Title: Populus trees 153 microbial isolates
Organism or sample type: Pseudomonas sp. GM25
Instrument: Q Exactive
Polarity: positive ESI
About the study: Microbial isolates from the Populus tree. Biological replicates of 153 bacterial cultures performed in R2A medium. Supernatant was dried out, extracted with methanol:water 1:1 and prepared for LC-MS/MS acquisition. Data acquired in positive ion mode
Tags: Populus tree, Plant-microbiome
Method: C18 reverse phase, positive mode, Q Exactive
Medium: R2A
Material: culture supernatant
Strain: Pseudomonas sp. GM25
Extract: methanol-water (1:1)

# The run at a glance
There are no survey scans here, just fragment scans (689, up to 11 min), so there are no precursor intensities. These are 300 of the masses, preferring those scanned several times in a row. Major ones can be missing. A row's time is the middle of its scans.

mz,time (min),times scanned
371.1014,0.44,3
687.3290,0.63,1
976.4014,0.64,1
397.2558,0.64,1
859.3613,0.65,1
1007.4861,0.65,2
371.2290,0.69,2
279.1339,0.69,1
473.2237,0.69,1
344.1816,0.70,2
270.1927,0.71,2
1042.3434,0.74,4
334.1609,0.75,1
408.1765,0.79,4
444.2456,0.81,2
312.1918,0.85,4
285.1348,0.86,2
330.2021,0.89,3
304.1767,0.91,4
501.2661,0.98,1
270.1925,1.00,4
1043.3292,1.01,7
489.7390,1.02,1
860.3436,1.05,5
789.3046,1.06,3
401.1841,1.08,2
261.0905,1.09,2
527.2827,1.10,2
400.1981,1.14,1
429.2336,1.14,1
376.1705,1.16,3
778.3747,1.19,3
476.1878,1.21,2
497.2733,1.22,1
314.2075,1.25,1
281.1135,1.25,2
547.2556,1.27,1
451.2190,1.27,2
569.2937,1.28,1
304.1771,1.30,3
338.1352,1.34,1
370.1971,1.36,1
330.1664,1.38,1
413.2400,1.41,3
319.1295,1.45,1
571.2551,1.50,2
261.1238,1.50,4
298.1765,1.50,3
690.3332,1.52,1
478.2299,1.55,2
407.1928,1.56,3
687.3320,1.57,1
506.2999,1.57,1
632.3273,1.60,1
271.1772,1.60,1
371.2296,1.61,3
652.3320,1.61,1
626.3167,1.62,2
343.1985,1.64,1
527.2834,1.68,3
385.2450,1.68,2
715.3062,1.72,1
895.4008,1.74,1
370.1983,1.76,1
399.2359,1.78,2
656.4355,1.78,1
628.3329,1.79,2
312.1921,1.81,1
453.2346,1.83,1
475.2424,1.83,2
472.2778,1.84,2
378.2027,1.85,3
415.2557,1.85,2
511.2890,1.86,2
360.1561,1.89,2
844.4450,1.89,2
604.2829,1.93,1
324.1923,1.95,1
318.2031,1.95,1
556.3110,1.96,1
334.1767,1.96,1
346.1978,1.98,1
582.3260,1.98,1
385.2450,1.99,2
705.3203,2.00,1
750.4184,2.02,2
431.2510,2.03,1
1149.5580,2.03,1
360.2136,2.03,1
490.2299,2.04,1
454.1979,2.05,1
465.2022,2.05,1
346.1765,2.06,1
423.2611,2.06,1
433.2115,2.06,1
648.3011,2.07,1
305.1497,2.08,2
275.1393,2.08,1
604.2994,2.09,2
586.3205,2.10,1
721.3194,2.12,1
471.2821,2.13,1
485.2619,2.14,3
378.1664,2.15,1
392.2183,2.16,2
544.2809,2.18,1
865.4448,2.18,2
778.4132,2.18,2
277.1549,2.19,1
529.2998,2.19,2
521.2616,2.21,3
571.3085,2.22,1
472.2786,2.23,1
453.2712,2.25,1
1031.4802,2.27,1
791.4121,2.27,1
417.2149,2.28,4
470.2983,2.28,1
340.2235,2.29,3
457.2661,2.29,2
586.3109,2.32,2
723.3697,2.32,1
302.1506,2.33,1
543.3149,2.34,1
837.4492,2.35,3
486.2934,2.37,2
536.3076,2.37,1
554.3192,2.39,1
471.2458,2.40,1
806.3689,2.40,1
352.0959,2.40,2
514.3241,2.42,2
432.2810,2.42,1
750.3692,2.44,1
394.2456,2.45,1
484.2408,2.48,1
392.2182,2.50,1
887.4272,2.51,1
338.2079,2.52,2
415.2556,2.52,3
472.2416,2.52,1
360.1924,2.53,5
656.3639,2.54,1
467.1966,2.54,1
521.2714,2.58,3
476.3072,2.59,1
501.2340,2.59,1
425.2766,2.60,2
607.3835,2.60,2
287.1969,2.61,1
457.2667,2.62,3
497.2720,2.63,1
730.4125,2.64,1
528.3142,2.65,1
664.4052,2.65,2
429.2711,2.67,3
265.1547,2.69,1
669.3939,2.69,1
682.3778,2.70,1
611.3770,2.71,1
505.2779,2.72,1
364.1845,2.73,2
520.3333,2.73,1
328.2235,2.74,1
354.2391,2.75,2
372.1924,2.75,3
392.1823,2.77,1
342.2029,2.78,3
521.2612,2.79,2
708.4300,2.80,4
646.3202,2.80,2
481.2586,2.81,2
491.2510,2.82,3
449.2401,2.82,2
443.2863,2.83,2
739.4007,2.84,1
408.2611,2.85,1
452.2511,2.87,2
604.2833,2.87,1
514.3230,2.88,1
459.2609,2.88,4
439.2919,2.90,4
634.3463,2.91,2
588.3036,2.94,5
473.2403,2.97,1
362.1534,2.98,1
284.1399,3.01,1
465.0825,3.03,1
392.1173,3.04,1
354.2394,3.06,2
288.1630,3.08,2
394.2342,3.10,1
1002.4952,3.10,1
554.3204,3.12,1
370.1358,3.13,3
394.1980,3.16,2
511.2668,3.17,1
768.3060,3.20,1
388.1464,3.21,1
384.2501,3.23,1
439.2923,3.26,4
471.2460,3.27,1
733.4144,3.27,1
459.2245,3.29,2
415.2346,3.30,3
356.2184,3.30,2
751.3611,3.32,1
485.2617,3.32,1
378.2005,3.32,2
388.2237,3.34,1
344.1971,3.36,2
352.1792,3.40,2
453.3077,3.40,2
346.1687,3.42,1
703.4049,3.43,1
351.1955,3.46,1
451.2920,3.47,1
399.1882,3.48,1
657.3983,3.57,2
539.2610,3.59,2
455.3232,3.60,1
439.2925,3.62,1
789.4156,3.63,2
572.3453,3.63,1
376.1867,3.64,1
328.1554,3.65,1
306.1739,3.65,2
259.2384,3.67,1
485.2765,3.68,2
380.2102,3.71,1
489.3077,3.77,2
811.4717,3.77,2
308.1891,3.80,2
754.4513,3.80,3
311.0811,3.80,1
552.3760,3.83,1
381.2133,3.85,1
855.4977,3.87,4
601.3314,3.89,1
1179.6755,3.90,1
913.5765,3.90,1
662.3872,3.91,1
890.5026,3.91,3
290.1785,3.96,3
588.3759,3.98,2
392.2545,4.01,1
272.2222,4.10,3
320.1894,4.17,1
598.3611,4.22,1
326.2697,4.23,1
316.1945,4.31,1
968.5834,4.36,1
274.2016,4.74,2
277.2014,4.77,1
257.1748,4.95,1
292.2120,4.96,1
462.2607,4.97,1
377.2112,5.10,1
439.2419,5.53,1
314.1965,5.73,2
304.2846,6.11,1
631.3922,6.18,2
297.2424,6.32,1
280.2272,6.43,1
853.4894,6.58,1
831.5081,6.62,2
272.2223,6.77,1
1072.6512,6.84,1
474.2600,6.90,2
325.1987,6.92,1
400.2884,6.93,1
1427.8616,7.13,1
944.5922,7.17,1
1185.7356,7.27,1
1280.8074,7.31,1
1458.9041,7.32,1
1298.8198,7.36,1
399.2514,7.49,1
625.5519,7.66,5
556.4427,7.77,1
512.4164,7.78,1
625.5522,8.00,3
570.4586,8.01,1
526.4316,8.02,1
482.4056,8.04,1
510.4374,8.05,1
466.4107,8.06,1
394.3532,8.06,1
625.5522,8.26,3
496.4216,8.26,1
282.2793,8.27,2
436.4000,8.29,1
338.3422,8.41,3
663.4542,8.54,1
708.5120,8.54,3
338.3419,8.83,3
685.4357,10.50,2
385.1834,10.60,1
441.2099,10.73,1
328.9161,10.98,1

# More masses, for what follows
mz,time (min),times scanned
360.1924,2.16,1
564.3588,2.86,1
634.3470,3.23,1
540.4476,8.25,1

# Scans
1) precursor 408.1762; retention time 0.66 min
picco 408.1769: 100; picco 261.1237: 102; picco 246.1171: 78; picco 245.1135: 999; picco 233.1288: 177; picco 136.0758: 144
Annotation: [M+H]+ of C19H25N3O7; probably Tyr-Pro-Glu, NC(Cc1ccc(O)cc1)C(=O)N1CCCC1C(=O)NC(CCC(=O)O)C(=O)O or a near isomer.
Peak assignments: 136.0758 C8H10NO+; 233.1288 C13H17N2O2+ loss of C6H9NO5; 245.1135 C10H17N2O5+ loss of C9H9NO2; 261.1237 C14H17N2O3+ loss of C5H9NO4; 408.1769 C19H26N3O7+ precursor

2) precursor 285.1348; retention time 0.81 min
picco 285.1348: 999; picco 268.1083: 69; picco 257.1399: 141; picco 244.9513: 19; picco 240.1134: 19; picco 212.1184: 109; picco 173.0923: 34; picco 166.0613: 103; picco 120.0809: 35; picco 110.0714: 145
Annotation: Tentatively CYCLO(-HIS-PHE), O=C1NC(Cc2cnc[nH]2)C(=O)NC1Cc1ccccc1 or a related isomer (C15H16N4O2, [M+H]+).
Peak assignments: 110.0714 C5H8N3+ loss of C10H9NO2; 120.0809 C8H10N+ loss of C7H7N3O2; 166.0613 C7H8N3O2+ loss of C8H9N; 212.1184 C13H14N3+ loss of C2H3NO2; 240.1134 C14H14N3O+ loss of CH3NO; 257.1399 C14H17N4O+ loss of CO; 268.1083 C15H14N3O2+ loss of NH3; 285.1348 C15H17N4O2+ precursor

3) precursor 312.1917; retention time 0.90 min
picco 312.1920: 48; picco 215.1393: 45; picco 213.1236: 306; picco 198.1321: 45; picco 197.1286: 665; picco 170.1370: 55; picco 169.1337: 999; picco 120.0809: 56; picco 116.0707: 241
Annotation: Tentatively Pro-Val-Pro, CC(C)C(NC(=O)C1CCCN1)C(=O)N1CCCC1C(=O)O or a related isomer (C15H25N3O4, [M+H]+).
Peak assignments: 116.0707 C5H10NO2+ loss of C10H16N2O2; 120.0809 C8H10N+ loss of C7H16N2O4; 169.1337 C9H17N2O+ loss of C6H9NO3; 197.1286 C10H17N2O2+ loss of C5H9NO2; 213.1236 C10H17N2O3+ loss of C5H9NO; 215.1393 C10H19N2O3+ loss of C5H7NO; 312.1920 C15H26N3O4+ precursor
Structure candidates for C15H25N3O4 [M+H]+, most likely first: Pro-Val-Pro, CC(C)C(NC(=O)C1CCCN1)C(=O)N1CCCC1C(=O)O (0.42); Val-pro-pro, CC(C)C(N)C(=O)N1CCCC1C(=O)N1CCCC1C(=O)O (0.11); other (0.47)

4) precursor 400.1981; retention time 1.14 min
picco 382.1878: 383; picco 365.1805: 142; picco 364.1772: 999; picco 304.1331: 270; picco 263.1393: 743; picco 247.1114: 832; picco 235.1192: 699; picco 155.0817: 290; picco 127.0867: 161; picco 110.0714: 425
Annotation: Tentatively NC(Cc1cnc[nH]1)C(=O)N1CCCC1C(=O)NC(Cc1ccccc1)C(=O)O or a related isomer (C20H25N5O4, [M+H]+).
Peak assignments: 110.0714 C5H8N3+; 127.0867 C6H11N2O+; 155.0817 C7H11N2O2+; 235.1192 C11H15N4O2+ loss of C9H11NO2; 263.1393 C14H19N2O3+ loss of C6H7N3O; 304.1331 C18H16N4O+•; 364.1772 C20H22N5O2+ loss of 2 H2O; 382.1878 C20H24N5O3+ loss of H2O

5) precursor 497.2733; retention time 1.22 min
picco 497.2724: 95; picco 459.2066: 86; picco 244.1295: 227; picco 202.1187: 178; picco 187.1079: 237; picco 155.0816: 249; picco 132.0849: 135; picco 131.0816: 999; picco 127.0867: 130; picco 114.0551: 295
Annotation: Tentatively CC(NC(=O)C1CCCN1C(=O)CNC(=O)C(NC(=O)C1CCCN1C(=O)CN)C(C)C)C(=O)O or a related isomer (C22H36N6O7, [M+H]+). This scan alone may not settle the call.
Peak assignments: 114.0551 C5H8NO2+; 127.0867 C6H11N2O+; 131.0816 C5H11N2O2+; 155.0816 C7H11N2O2+; 187.1079 C8H15N2O3+; 202.1187 C8H16N3O3+; 244.1295 C10H18N3O4+; 497.2724 C22H37N6O7+ precursor

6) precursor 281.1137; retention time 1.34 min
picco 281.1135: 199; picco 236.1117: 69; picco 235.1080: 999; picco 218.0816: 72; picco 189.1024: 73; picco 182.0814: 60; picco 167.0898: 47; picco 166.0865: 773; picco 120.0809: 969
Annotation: [M+H]+ of C13H16N2O5. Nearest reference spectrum Asp-Phe, NC(CC(=O)O)C(=O)NC(Cc1ccccc1)C(=O)O; the fit is partial, so an isomer is as likely.
Peak assignments: 120.0809 C8H10N+ loss of C5H7NO5; 166.0865 C9H12NO2+ loss of C4H5NO3; 235.1080 C12H15N2O3+ loss of CH2O2; 281.1135 C13H17N2O5+ precursor

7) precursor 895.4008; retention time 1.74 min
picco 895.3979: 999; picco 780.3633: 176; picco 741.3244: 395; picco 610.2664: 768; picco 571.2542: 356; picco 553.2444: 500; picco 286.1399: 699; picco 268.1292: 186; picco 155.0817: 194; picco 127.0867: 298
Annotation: Tentatively CSCCC(NC(=O)C1CCCN1C(=O)CNC(=O)C1CC(O)CN1C(=O)C1CCCN1C(=O)CN)C(=O)NCC(=O)N1CCCC1C(=O)N1CC(O)CC1C(=O)NCC(=O)O or a related isomer (C38H58N10O13S, [M+H]+).
Peak assignments: 127.0867 C6H11N2O+; 155.0817 C7H11N2O2+; 780.3633 C35H54N7O11S+ loss of C3H5N3O2; 895.3979 C38H59N10O13S+ precursor
Structure candidates for C38H58N10O13S [M+H]+, most likely first: CSCCC(NC(=O)C1CCCN1C(=O)CNC(=O)C1CC(O)CN1C(=O)C1CCCN1C(=O)CN)C(=O)NCC(=O)N1CCCC1C(=O)N1CC(O)CC1C(=O)NCC(=O)O (0.27); CSCCC(NC(=O)CNC(=O)C1CCCN1C(=O)C1CC(O)CN1C(=O)CN)C(=O)N1CCCC1C(=O)NCC(=O)N1CC(O)CC1C(=O)N1CCCC1C(=O)NCC(=O)O (0.03); other (0.70)

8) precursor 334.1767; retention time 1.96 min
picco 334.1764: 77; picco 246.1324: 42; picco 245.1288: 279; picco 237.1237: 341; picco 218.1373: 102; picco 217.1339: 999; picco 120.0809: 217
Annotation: Tentatively Pro-Phe-Ala, CC(NC(=O)C(Cc1ccccc1)NC(=O)C1CCCN1)C(=O)O or a related isomer (C17H23N3O4, [M+H]+).
Peak assignments: 120.0809 C8H10N+; 217.1339 C13H17N2O+ loss of C4H7NO3; 237.1237 C12H17N2O3+ loss of C5H7NO; 245.1288 C14H17N2O2+ loss of C3H7NO2; 334.1764 C17H24N3O4+ precursor
Structure candidates for C17H23N3O4 [M+H]+, most likely first: Pro-Phe-Ala, CC(NC(=O)C(Cc1ccccc1)NC(=O)C1CCCN1)C(=O)O (0.39); other (0.61)

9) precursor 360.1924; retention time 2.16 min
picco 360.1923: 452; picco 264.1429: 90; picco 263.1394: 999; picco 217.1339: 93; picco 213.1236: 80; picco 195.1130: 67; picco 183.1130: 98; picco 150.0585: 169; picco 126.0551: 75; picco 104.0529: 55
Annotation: Tentatively Pro-Pro-Phe, O=C(O)C(Cc1ccccc1)NC(=O)C1CCCN1C(=O)C1CCCN1 or a related isomer (C19H25N3O4, [M+H]+).
Peak assignments: 126.0551 C6H8NO2+; 183.1130 C9H15N2O2+ loss of C10H11NO2; 195.1130 C10H15N2O2+ loss of C9H11NO2; 213.1236 C10H17N2O3+ loss of C9H9NO; 217.1339 C13H17N2O+ loss of C6H9NO3; 263.1394 C14H19N2O3+ loss of C5H7NO; 360.1923 C19H26N3O4+ precursor

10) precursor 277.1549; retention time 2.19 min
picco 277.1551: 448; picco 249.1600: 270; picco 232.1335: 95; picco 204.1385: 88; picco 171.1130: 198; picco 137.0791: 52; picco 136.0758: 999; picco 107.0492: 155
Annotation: C15H20N2O3, [M+H]+: Cyclo(Tyr-Leu) or an isomer (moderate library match). CC(C)CC1NC(=O)C(Cc2ccc(O)cc2)NC1=O.
Peak assignments: 107.0492 C7H7O+ loss of C8H14N2O2; 136.0758 C8H10NO+ loss of C7H11NO2; 171.1130 C8H15N2O2+ loss of C7H6O; 232.1335 C14H18NO2+ loss of CH3NO; 249.1600 C14H21N2O2+ loss of CO; 277.1551 C15H21N2O3+ precursor

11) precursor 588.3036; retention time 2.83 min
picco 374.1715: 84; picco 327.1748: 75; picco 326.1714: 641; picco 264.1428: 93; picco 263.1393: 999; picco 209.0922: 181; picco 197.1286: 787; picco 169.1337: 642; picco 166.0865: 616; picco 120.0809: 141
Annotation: [M+H]+ of C29H41N5O8; probably CC(C)C(NC(=O)C1CCCN1)C(=O)NC(CCC(=O)O)C(=O)N1CCCC1C(=O)NC(Cc1ccccc1)C(=O)O or a near isomer. Likely class: Polypeptides.
Peak assignments: 120.0809 C8H10N+; 166.0865 C9H12NO2+; 169.1337 C9H17N2O+; 197.1286 C10H17N2O2+; 209.0922 C10H13N2O3+; 263.1393 C14H19N2O3+; 326.1714 C15H24N3O5+; 374.1715 C19H24N3O5+

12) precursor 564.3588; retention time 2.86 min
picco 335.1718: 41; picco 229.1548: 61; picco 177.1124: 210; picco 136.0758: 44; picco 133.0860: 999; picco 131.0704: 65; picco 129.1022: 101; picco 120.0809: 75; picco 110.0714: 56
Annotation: Likely dodecaethylene glycol, OCCOCCOCCOCCOCCOCCOCCOCCOCCOCCOCCOCCO (C24H50O13, [M+NH4]+).
Peak assignments: 131.0704 C6H11O3+; 133.0860 C6H13O3+ (*CCOCCOCCO); 177.1124 C8H17O4+ (*CCOCCOCCOCCO)
Structure candidates for C24H50O13 [M+NH4]+, most likely first: dodecaethylene glycol, OCCOCCOCCOCCOCCOCCOCCOCCOCCOCCOCCOCCO (0.86); other (0.14)

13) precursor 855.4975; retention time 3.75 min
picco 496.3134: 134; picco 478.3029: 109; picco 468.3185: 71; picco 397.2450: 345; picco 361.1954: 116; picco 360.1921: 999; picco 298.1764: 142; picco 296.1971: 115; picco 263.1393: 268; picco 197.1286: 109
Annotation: Tentatively CC(C)C(NC(=O)C(NC(=O)C1CCCN1C(=O)C(N)C(C)O)C(C)C)C(=O)NC(C(=O)N1CCCC1C(=O)N1CCCC1C(=O)NC(Cc1ccccc1)C(=O)O)C(C)C or a related isomer (C43H66N8O10, [M+H]+).
Peak assignments: 197.1286 C10H17N2O2+; 263.1393 C14H19N2O3+; 296.1971 C15H26N3O3+; 298.1764 C14H24N3O4+

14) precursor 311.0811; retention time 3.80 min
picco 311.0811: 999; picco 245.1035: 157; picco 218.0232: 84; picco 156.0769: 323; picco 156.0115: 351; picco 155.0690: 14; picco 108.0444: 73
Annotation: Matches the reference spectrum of Sulfadimethoxine. Formula C12H14N4O4S, ion [M+H]+, structure N(c1cc(OC)nc(OC)n1)S(=O)(=O)c1ccc(N)cc1.
Peak assignments: 108.0444 C6H6NO+; 156.0115 C6H6NO2S+ (*S(=O)(=O)c1ccc(N)cc1); 156.0769 C6H10N3O2+ (*Nc1cc(OC)nc(OC)n1); 218.0232 C6H8N3O4S+ (*S(=O)(=O)Nc1cc(OC)nc(OC)n1); 245.1035 C12H13N4O2+ loss of H2O2S; 311.0811 C12H15N4O4S+ precursor

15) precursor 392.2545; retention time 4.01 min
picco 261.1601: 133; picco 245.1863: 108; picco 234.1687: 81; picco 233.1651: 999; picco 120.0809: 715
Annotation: Tentatively Phe-Leu-Leu, CC(C)CC(NC(=O)C(CC(C)C)NC(=O)C(N)Cc1ccccc1)C(=O)O or a related isomer (C21H33N3O4, [M+H]+).
Peak assignments: 120.0809 C8H10N+; 233.1651 C14H21N2O+ loss of C7H13NO3; 245.1863 C12H25N2O3+ loss of C9H9NO; 261.1601 C15H21N2O2+ loss of C6H13NO2
Structure candidates for C21H33N3O4 [M+H]+, most likely first: Phe-Leu-Leu, CC(C)CC(NC(=O)C(CC(C)C)NC(=O)C(N)Cc1ccccc1)C(=O)O (0.34); Phe-Leu-Ile, CCC(C)C(NC(=O)C(CC(C)C)NC(=O)C(N)Cc1ccccc1)C(=O)O (0.14); Phe-Ile-Leu, CCC(C)C(NC(=O)C(N)Cc1ccccc1)C(=O)NC(CC(C)C)C(=O)O (0.08); Phe-Ile-Ile, CCC(C)C(NC(=O)C(NC(=O)C(N)Cc1ccccc1)C(C)CC)C(=O)O (0.05); other (0.39)

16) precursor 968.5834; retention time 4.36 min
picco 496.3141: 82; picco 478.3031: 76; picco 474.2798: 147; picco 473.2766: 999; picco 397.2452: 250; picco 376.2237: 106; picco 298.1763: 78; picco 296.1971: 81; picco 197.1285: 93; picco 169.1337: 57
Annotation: Tentatively CC(C)CC(NC(=O)C(Cc1ccccc1)NC(=O)C1CCCN1C(=O)C1CCCN1C(=O)C(NC(=O)C(NC(=O)C(NC(=O)C1CCCN1C(=O)C(N)C(C)O)C(C)C)C(C)C)C(C)C)C(=O)O or a related isomer (C49H77N9O11, [M+H]+). Likely class: Polypeptides.
Peak assignments: 169.1337 C9H17N2O+; 197.1285 C10H17N2O2+; 296.1971 C15H26N3O3+; 298.1763 C14H24N3O4+
Structure candidates for C49H77N9O11 [M+H]+, most likely first: CC(C)CC(NC(=O)C(Cc1ccccc1)NC(=O)C1CCCN1C(=O)C1CCCN1C(=O)C(NC(=O)C(NC(=O)C(NC(=O)C1CCCN1C(=O)C(N)C(C)O)C(C)C)C(C)C)C(C)C)C(=O)O (0.38); other (0.62)

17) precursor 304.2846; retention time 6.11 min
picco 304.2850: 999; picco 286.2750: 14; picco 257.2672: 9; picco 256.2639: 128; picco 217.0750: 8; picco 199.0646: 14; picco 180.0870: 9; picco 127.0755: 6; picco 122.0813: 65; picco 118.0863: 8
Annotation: Tentatively N,N-bis(2-hydroxyethyl)tridecan-1-amine oxide, CCCCCCCCCCCCC[N+]([O-])(CCO)CCO or a related isomer (C17H37NO3, [M+H]+).
Peak assignments: 118.0863 C5H12NO2+ loss of C12H26O; 122.0813 C4H12NO3+ loss of C13H26; 127.0755 C7H11O2+; 256.2639 C16H34NO+ loss of CH4O2; 286.2750 C17H36NO2+ loss of H2O; 304.2850 C17H38NO3+ precursor

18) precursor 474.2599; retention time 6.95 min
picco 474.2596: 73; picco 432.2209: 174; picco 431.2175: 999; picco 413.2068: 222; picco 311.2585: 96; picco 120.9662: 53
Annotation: A weak lead: LPE 16:1, C21H42NO7P, [M+Na]+.
Peak assignments: 311.2585 C19H35O3+ loss of C2H7NNaO4P; 413.2068 C19H35NaO6P+ loss of C2H7NO; 431.2175 C19H37NaO7P+ loss of C2H5N; 474.2596 C21H42NNaO7P+ precursor

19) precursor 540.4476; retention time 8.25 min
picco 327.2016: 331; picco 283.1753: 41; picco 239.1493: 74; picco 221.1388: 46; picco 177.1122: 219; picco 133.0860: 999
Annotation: Tentatively CCCCCCCCCCCCCCOCCOCCOCCOCCOCCOCCOCCO or a related isomer (C28H58O8, [M+NH4]+). Likely class: Organooxygen compounds.
Peak assignments: 239.1493 C10H23O6+; 283.1753 C12H27O7+; 327.2016 C14H31O8+

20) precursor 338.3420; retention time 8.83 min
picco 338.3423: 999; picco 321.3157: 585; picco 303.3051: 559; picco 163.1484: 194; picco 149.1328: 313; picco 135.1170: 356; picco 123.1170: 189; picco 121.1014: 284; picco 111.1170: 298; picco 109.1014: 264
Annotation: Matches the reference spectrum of FA 22:1 amide: C22H43NO, ion [M+H]+.
Peak assignments: 109.1014 C8H13+; 111.1170 C8H15+; 121.1014 C9H13+; 123.1170 C9H15+; 135.1170 C10H15+; 149.1328 C11H17+; 163.1484 C12H19+; 303.3051 C22H39+ loss of H2O + NH3; 321.3157 C22H41O+ loss of NH3; 338.3423 C22H44NO+ precursor

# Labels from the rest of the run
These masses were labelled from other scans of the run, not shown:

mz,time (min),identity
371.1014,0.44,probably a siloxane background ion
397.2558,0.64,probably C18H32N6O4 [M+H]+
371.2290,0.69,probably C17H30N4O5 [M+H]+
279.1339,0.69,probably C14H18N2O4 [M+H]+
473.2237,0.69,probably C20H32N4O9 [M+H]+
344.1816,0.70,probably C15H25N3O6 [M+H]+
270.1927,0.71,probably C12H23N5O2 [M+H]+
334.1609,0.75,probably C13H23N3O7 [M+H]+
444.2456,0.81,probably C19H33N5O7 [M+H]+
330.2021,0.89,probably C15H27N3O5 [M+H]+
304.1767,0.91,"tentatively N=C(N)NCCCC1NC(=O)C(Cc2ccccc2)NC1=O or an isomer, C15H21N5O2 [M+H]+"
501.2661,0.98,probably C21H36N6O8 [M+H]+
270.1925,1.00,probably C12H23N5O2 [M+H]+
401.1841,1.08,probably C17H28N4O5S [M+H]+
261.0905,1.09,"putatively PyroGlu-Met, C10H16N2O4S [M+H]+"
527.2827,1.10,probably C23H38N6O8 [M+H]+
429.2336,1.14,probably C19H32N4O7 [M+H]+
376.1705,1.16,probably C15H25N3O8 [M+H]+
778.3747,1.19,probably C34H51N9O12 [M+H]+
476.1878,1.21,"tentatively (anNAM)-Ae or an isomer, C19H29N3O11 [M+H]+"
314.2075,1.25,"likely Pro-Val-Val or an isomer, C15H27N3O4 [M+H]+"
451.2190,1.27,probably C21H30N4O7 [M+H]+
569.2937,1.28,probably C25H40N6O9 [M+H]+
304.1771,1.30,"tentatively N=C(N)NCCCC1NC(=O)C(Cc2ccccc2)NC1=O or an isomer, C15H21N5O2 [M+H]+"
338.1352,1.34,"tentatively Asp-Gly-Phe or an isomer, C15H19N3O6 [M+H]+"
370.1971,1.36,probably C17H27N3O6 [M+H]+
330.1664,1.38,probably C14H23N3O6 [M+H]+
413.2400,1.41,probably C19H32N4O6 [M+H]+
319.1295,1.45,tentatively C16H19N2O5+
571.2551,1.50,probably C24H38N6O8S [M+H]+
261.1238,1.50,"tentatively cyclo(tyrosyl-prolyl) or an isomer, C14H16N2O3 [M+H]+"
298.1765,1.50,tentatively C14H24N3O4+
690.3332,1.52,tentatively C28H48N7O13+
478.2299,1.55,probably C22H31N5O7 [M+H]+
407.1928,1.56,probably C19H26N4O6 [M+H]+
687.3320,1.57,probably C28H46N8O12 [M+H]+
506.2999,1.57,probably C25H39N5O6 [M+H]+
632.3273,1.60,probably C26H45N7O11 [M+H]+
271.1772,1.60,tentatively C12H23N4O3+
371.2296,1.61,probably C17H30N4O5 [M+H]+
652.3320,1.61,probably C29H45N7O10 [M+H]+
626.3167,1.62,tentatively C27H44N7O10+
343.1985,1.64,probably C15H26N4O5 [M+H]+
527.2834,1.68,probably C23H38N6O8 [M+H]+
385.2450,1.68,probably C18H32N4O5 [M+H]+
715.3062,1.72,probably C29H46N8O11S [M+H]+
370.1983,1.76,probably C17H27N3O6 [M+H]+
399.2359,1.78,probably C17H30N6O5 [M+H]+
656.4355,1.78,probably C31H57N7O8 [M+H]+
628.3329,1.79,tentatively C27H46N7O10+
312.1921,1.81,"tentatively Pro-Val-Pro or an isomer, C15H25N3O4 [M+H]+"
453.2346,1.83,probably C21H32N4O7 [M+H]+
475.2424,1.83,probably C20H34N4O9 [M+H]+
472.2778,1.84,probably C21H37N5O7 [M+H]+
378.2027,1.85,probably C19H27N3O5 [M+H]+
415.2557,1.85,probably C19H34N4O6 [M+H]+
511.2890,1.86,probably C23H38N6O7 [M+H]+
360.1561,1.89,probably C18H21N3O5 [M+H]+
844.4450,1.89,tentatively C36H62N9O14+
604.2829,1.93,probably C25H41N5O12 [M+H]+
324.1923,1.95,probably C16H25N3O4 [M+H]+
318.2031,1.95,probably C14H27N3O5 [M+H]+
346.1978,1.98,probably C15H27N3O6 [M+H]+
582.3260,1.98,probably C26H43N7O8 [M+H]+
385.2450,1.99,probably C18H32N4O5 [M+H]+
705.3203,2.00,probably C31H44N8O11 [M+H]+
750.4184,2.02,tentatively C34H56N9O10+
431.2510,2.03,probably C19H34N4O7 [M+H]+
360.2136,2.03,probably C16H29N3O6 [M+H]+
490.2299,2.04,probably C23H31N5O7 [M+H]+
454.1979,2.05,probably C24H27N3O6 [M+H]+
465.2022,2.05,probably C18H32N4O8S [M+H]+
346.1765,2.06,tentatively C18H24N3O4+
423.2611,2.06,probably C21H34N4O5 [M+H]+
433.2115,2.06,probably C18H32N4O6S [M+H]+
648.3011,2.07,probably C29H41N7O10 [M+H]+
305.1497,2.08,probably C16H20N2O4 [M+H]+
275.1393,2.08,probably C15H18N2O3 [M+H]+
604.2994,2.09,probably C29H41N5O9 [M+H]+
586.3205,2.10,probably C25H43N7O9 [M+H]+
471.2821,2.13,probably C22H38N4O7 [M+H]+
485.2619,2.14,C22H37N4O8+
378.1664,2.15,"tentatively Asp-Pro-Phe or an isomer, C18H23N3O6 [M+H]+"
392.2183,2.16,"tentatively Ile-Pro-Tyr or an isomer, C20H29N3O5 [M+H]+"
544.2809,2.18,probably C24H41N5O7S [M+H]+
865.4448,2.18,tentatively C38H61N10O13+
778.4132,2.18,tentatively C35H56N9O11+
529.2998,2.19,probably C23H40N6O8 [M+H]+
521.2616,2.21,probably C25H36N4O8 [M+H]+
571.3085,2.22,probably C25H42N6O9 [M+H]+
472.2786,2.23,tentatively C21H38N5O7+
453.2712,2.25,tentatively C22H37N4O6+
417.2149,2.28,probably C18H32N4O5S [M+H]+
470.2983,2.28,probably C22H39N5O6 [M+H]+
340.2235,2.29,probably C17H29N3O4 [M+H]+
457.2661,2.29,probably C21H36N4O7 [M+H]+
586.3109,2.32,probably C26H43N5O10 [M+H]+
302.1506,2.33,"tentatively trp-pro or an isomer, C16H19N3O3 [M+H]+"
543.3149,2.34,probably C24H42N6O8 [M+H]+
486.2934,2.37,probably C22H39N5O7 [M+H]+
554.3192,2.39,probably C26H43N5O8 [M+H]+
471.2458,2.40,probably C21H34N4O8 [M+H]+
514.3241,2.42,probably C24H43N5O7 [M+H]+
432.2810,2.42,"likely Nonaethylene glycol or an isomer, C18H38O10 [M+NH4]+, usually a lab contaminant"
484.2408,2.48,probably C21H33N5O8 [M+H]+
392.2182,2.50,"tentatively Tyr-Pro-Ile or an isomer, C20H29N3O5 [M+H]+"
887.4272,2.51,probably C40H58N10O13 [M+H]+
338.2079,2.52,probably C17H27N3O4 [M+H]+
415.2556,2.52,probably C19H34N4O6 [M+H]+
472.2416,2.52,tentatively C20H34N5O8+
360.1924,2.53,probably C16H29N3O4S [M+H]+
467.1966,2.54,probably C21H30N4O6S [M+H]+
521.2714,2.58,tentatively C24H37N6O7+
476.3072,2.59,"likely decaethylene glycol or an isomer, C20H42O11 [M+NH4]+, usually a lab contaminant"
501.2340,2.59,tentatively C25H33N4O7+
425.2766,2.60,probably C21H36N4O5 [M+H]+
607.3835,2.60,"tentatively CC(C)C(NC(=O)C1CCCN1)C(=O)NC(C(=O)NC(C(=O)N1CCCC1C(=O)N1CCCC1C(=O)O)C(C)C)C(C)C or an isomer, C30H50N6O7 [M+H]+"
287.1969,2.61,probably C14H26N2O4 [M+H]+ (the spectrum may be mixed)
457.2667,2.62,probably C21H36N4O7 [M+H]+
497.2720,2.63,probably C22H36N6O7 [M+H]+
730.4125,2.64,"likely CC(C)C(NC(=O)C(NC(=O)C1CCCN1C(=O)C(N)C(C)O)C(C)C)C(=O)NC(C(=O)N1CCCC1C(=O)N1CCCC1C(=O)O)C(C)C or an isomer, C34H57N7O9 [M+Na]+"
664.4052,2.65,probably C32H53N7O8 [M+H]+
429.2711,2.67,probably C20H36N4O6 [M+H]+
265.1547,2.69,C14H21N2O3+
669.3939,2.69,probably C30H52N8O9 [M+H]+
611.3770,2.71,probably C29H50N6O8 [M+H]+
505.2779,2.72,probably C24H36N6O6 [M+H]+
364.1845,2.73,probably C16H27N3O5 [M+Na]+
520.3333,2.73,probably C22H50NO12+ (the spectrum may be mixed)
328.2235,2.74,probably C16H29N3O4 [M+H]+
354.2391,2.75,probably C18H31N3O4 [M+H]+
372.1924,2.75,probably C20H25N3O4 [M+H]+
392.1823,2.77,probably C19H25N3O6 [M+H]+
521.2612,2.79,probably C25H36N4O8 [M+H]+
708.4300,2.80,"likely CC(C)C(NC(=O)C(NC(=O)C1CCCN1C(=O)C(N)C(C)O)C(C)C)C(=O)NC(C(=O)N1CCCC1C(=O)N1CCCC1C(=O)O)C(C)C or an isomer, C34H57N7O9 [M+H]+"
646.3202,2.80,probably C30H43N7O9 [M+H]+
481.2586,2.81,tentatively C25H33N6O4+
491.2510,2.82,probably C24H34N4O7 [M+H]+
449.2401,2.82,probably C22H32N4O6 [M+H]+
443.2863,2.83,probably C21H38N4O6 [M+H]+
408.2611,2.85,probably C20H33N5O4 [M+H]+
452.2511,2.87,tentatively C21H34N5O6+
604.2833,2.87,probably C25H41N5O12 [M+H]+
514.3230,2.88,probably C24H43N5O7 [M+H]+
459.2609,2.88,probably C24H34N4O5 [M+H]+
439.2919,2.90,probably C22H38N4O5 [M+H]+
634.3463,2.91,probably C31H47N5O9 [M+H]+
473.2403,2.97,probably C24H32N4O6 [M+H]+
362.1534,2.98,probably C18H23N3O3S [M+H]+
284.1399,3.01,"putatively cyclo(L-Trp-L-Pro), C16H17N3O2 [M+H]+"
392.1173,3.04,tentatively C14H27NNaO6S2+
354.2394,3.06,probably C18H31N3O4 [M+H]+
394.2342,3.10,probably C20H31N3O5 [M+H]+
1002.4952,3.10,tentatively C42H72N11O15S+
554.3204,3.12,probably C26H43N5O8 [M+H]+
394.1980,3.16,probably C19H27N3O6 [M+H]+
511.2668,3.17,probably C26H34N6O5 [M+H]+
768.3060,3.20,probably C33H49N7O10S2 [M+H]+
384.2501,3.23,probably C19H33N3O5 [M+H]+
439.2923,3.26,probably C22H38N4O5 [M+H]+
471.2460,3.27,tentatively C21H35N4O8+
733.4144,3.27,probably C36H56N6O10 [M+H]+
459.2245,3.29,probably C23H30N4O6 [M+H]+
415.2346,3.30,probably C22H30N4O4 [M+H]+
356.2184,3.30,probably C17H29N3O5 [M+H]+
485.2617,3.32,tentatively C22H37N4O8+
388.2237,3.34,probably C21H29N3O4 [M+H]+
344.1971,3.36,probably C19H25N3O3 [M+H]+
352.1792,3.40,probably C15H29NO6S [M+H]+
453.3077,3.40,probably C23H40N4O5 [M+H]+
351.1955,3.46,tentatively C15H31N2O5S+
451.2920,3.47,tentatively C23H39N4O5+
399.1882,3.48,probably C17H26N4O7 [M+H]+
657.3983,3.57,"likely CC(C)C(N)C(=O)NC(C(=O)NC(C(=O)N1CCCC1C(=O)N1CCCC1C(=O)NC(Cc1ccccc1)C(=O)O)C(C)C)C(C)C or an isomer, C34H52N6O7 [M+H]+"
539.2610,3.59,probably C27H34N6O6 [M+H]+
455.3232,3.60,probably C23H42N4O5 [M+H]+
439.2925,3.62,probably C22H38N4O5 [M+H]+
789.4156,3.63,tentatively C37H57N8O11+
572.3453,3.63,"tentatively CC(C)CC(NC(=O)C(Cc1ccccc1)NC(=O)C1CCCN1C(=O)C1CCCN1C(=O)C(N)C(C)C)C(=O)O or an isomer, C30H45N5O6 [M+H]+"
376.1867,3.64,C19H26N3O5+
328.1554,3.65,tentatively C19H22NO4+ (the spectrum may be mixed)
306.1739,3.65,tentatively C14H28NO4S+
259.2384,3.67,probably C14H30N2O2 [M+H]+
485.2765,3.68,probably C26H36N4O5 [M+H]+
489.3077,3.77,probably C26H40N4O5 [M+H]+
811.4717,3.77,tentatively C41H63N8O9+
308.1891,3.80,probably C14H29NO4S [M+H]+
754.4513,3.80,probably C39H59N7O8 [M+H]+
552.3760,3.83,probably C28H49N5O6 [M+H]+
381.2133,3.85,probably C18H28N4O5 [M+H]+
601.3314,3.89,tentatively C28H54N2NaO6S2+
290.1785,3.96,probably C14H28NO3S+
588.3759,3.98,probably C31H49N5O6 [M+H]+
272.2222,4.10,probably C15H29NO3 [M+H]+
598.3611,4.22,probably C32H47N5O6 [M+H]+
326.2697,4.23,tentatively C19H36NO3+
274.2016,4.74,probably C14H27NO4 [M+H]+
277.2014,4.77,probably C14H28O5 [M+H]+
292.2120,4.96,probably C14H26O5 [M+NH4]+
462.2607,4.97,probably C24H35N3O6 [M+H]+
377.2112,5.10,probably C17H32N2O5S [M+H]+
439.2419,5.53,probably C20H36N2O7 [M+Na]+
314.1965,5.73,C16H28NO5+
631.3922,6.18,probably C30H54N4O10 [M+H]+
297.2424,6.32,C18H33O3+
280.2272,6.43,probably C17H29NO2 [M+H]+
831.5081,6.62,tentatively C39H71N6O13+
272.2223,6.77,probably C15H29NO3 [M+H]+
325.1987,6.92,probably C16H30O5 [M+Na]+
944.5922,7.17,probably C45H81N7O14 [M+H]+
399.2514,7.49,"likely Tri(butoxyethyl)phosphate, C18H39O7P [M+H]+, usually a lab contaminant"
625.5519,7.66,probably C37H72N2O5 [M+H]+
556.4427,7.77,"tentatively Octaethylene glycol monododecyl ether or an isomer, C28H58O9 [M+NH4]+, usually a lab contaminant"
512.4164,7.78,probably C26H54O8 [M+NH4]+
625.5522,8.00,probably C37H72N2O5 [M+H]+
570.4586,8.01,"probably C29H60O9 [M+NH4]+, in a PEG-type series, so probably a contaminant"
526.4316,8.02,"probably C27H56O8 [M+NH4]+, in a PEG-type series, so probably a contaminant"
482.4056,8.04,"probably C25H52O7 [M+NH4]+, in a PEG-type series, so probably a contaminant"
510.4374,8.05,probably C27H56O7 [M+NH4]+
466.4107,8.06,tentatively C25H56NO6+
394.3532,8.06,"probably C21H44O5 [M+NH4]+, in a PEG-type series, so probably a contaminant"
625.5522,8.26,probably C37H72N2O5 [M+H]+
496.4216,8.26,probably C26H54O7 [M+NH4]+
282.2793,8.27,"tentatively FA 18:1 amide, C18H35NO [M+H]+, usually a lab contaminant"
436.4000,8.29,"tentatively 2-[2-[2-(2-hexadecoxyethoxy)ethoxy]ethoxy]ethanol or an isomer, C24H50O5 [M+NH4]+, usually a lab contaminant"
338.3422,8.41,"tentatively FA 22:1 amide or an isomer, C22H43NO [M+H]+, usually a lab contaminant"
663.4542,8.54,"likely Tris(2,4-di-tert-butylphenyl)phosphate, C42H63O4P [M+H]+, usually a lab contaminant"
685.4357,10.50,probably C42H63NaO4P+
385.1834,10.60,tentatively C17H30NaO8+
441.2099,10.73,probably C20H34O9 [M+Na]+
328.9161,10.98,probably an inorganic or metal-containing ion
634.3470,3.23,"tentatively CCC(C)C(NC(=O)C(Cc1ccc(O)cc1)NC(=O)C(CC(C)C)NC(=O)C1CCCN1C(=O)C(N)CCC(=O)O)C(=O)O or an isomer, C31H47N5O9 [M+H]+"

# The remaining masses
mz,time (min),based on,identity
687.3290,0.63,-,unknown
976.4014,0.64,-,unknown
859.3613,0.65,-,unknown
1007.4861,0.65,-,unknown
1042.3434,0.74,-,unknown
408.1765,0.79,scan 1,"likely Tyr-Pro-Glu or an isomer, C19H25N3O7 [M+H]+"
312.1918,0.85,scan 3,"tentatively Pro-Val-Pro or an isomer, C15H25N3O4 [M+H]+"
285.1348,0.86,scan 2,"tentatively CYCLO(-HIS-PHE) or an isomer, C15H16N4O2 [M+H]+"
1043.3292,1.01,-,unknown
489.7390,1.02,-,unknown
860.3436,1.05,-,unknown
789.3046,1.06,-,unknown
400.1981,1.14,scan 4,"tentatively NC(Cc1cnc[nH]1)C(=O)N1CCCC1C(=O)NC(Cc1ccccc1)C(=O)O or an isomer, C20H25N5O4 [M+H]+"
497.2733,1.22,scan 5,"tentatively CC(NC(=O)C1CCCN1C(=O)CNC(=O)C(NC(=O)C1CCCN1C(=O)CN)C(C)C)C(=O)O or an isomer, C22H36N6O7 [M+H]+"
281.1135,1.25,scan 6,"tentatively Asp-Phe or an isomer, C13H16N2O5 [M+H]+"
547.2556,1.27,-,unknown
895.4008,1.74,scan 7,"tentatively CSCCC(NC(=O)C1CCCN1C(=O)CNC(=O)C1CC(O)CN1C(=O)C1CCCN1C(=O)CN)C(=O)NCC(=O)N1CCCC1C(=O)N1CC(O)CC1C(=O)NCC(=O)O or an isomer, C38H58N10O13S [M+H]+"
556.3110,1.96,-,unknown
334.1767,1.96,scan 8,"tentatively Pro-Phe-Ala or an isomer, C17H23N3O4 [M+H]+"
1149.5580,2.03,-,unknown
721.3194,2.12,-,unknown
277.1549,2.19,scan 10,"tentatively Cyclo(Tyr-Leu) or an isomer, C15H20N2O3 [M+H]+"
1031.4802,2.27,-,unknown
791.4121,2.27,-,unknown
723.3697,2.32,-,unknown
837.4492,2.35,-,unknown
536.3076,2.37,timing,probably [M+Na]+ of the molecule that gives 514.3241 (C24H43N5O7)
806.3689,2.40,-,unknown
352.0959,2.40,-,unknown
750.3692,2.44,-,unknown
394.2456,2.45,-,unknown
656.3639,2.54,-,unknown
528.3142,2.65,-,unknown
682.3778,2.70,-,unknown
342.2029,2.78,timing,probably [M+H]+ of the molecule that gives 364.1845 (C16H27N3O5)
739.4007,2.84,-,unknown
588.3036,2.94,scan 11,"likely CC(C)C(NC(=O)C1CCCN1)C(=O)NC(CCC(=O)O)C(=O)N1CCCC1C(=O)NC(Cc1ccccc1)C(=O)O or an isomer, C29H41N5O8 [M+H]+"
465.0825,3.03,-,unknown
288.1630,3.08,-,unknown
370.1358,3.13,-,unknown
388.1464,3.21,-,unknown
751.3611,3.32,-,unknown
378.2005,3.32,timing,probably [M+Na]+ of the molecule that gives 356.2184 (C17H29N3O5)
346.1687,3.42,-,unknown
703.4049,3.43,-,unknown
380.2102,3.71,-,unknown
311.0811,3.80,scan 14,"putatively Sulfadimethoxine, C12H14N4O4S [M+H]+, often an added standard"
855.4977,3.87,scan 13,"tentatively CC(C)C(NC(=O)C(NC(=O)C1CCCN1C(=O)C(N)C(C)O)C(C)C)C(=O)NC(C(=O)N1CCCC1C(=O)N1CCCC1C(=O)NC(Cc1ccccc1)C(=O)O)C(C)C or an isomer, C43H66N8O10 [M+H]+"
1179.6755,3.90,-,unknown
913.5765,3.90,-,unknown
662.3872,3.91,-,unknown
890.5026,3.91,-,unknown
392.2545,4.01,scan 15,"tentatively Phe-Leu-Leu or an isomer, C21H33N3O4 [M+H]+"
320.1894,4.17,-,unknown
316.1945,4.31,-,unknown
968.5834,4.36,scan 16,"tentatively CC(C)CC(NC(=O)C(Cc1ccccc1)NC(=O)C1CCCN1C(=O)C1CCCN1C(=O)C(NC(=O)C(NC(=O)C(NC(=O)C1CCCN1C(=O)C(N)C(C)O)C(C)C)C(C)C)C(C)C)C(=O)O or an isomer, C49H77N9O11 [M+H]+"
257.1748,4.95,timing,probably [M+H-H2O]+ of the molecule that gives 292.2120 (C14H26O5)
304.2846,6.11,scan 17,"tentatively N,N-bis(2-hydroxyethyl)tridecan-1-amine oxide or an isomer, C17H37NO3 [M+H]+, usually a lab contaminant"
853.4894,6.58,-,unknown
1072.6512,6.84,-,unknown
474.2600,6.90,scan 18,"tentatively LPE 16:1, C21H42NO7P [M+Na]+"
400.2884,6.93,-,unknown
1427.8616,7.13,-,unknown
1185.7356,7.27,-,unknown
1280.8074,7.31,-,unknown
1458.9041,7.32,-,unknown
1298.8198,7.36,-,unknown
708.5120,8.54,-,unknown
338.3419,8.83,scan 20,"putatively FA 22:1 amide, C22H43NO [M+H]+, usually a lab contaminant"
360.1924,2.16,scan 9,"tentatively Pro-Pro-Phe or an isomer, C19H25N3O4 [M+H]+"
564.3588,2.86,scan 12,"likely dodecaethylene glycol, C24H50O13 [M+NH4]+, usually a lab contaminant"
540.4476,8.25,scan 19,"tentatively CCCCCCCCCCCCCCOCCOCCOCCOCCOCCOCCOCCO or an isomer, C28H58O8 [M+NH4]+, usually a lab contaminant"

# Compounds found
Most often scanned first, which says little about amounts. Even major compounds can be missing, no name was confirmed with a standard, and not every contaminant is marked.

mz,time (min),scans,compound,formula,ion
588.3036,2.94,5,likely CC(C)C(NC(=O)C1CCCN1)C(=O)NC(CCC(=O)O)C(=O)N1CCCC1C(=O)NC(Cc1ccccc1)C(=O)O or an isomer,C29H41N5O8,[M+H]+
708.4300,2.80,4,likely CC(C)C(NC(=O)C(NC(=O)C1CCCN1C(=O)C(N)C(C)O)C(C)C)C(=O)NC(C(=O)N1CCCC1C(=O)N1CCCC1C(=O)O)C(C)C or an isomer,C34H57N7O9,[M+H]+
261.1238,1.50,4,tentatively cyclo(tyrosyl-prolyl) or an isomer,C14H16N2O3,[M+H]+
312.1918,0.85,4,tentatively Pro-Val-Pro or an isomer,C15H25N3O4,[M+H]+
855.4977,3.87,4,tentatively CC(C)C(NC(=O)C(NC(=O)C1CCCN1C(=O)C(N)C(C)O)C(C)C)C(=O)NC(C(=O)N1CCCC1C(=O)N1CCCC1C(=O)NC(Cc1ccccc1)C(=O)O)C(C)C or an isomer,C43H66N8O10,[M+H]+
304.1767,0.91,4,tentatively N=C(N)NCCCC1NC(=O)C(Cc2ccccc2)NC1=O or an isomer,C15H21N5O2,[M+H]+
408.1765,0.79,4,likely Tyr-Pro-Glu or an isomer,C19H25N3O7,[M+H]+
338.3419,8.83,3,"putatively FA 22:1 amide, usually a lab contaminant",C22H43NO,[M+H]+
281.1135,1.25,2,tentatively Asp-Phe or an isomer,C13H16N2O5,[M+H]+
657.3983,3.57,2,likely CC(C)C(N)C(=O)NC(C(=O)NC(C(=O)N1CCCC1C(=O)N1CCCC1C(=O)NC(Cc1ccccc1)C(=O)O)C(C)C)C(C)C or an isomer,C34H52N6O7,[M+H]+
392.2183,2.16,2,tentatively Ile-Pro-Tyr or an isomer,C20H29N3O5,[M+H]+
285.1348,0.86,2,tentatively CYCLO(-HIS-PHE) or an isomer,C15H16N4O2,[M+H]+
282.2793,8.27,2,"tentatively FA 18:1 amide, usually a lab contaminant",C18H35NO,[M+H]+
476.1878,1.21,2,tentatively (anNAM)-Ae or an isomer,C19H29N3O11,[M+H]+
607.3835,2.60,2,tentatively CC(C)C(NC(=O)C1CCCN1)C(=O)NC(C(=O)NC(C(=O)N1CCCC1C(=O)N1CCCC1C(=O)O)C(C)C)C(C)C or an isomer,C30H50N6O7,[M+H]+
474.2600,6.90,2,tentatively LPE 16:1,C21H42NO7P,[M+Na]+
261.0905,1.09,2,putatively PyroGlu-Met,C10H16N2O4S,[M+H]+
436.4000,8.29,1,"tentatively 2-[2-[2-(2-hexadecoxyethoxy)ethoxy]ethoxy]ethanol or an isomer, usually a lab contaminant",C24H50O5,[M+NH4]+
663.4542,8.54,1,"likely Tris(2,4-di-tert-butylphenyl)phosphate, usually a lab contaminant",C42H63O4P,[M+H]+
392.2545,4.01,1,tentatively Phe-Leu-Leu or an isomer,C21H33N3O4,[M+H]+
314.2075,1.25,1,likely Pro-Val-Val or an isomer,C15H27N3O4,[M+H]+
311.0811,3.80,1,"putatively Sulfadimethoxine, often an added standard",C12H14N4O4S,[M+H]+
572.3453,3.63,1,tentatively CC(C)CC(NC(=O)C(Cc1ccccc1)NC(=O)C1CCCN1C(=O)C1CCCN1C(=O)C(N)C(C)C)C(=O)O or an isomer,C30H45N5O6,[M+H]+
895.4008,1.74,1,tentatively CSCCC(NC(=O)C1CCCN1C(=O)CNC(=O)C1CC(O)CN1C(=O)C1CCCN1C(=O)CN)C(=O)NCC(=O)N1CCCC1C(=O)N1CC(O)CC1C(=O)NCC(=O)O or an isomer,C38H58N10O13S,[M+H]+
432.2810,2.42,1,"likely Nonaethylene glycol or an isomer, usually a lab contaminant",C18H38O10,[M+NH4]+
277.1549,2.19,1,tentatively Cyclo(Tyr-Leu) or an isomer,C15H20N2O3,[M+H]+
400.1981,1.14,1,tentatively NC(Cc1cnc[nH]1)C(=O)N1CCCC1C(=O)NC(Cc1ccccc1)C(=O)O or an isomer,C20H25N5O4,[M+H]+
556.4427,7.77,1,"tentatively Octaethylene glycol monododecyl ether or an isomer, usually a lab contaminant",C28H58O9,[M+NH4]+
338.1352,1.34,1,tentatively Asp-Gly-Phe or an isomer,C15H19N3O6,[M+H]+
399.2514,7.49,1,"likely Tri(butoxyethyl)phosphate, usually a lab contaminant",C18H39O7P,[M+H]+
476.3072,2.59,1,"likely decaethylene glycol or an isomer, usually a lab contaminant",C20H42O11,[M+NH4]+
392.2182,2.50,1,tentatively Tyr-Pro-Ile or an isomer,C20H29N3O5,[M+H]+
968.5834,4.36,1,tentatively CC(C)CC(NC(=O)C(Cc1ccccc1)NC(=O)C1CCCN1C(=O)C1CCCN1C(=O)C(NC(=O)C(NC(=O)C(NC(=O)C1CCCN1C(=O)C(N)C(C)O)C(C)C)C(C)C)C(C)C)C(=O)O or an isomer,C49H77N9O11,[M+H]+
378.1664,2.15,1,tentatively Asp-Pro-Phe or an isomer,C18H23N3O6,[M+H]+
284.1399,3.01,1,putatively cyclo(L-Trp-L-Pro),C16H17N3O2,[M+H]+
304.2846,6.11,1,"tentatively N,N-bis(2-hydroxyethyl)tridecan-1-amine oxide or an isomer, usually a lab contaminant",C17H37NO3,[M+H]+
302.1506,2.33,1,tentatively trp-pro or an isomer,C16H19N3O3,[M+H]+
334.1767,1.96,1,tentatively Pro-Phe-Ala or an isomer,C17H23N3O4,[M+H]+
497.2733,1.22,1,tentatively CC(NC(=O)C1CCCN1C(=O)CNC(=O)C(NC(=O)C1CCCN1C(=O)CN)C(C)C)C(=O)O or an isomer,C22H36N6O7,[M+H]+
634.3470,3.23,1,tentatively CCC(C)C(NC(=O)C(Cc1ccc(O)cc1)NC(=O)C(CC(C)C)NC(=O)C1CCCN1C(=O)C(N)CCC(=O)O)C(=O)O or an isomer,C31H47N5O9,[M+H]+
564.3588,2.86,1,"likely dodecaethylene glycol, usually a lab contaminant",C24H50O13,[M+NH4]+
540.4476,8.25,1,"tentatively CCCCCCCCCCCCCCOCCOCCOCCOCCOCCOCCOCCO or an isomer, usually a lab contaminant",C28H58O8,[M+NH4]+
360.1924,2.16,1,tentatively Pro-Pro-Phe or an isomer,C19H25N3O4,[M+H]+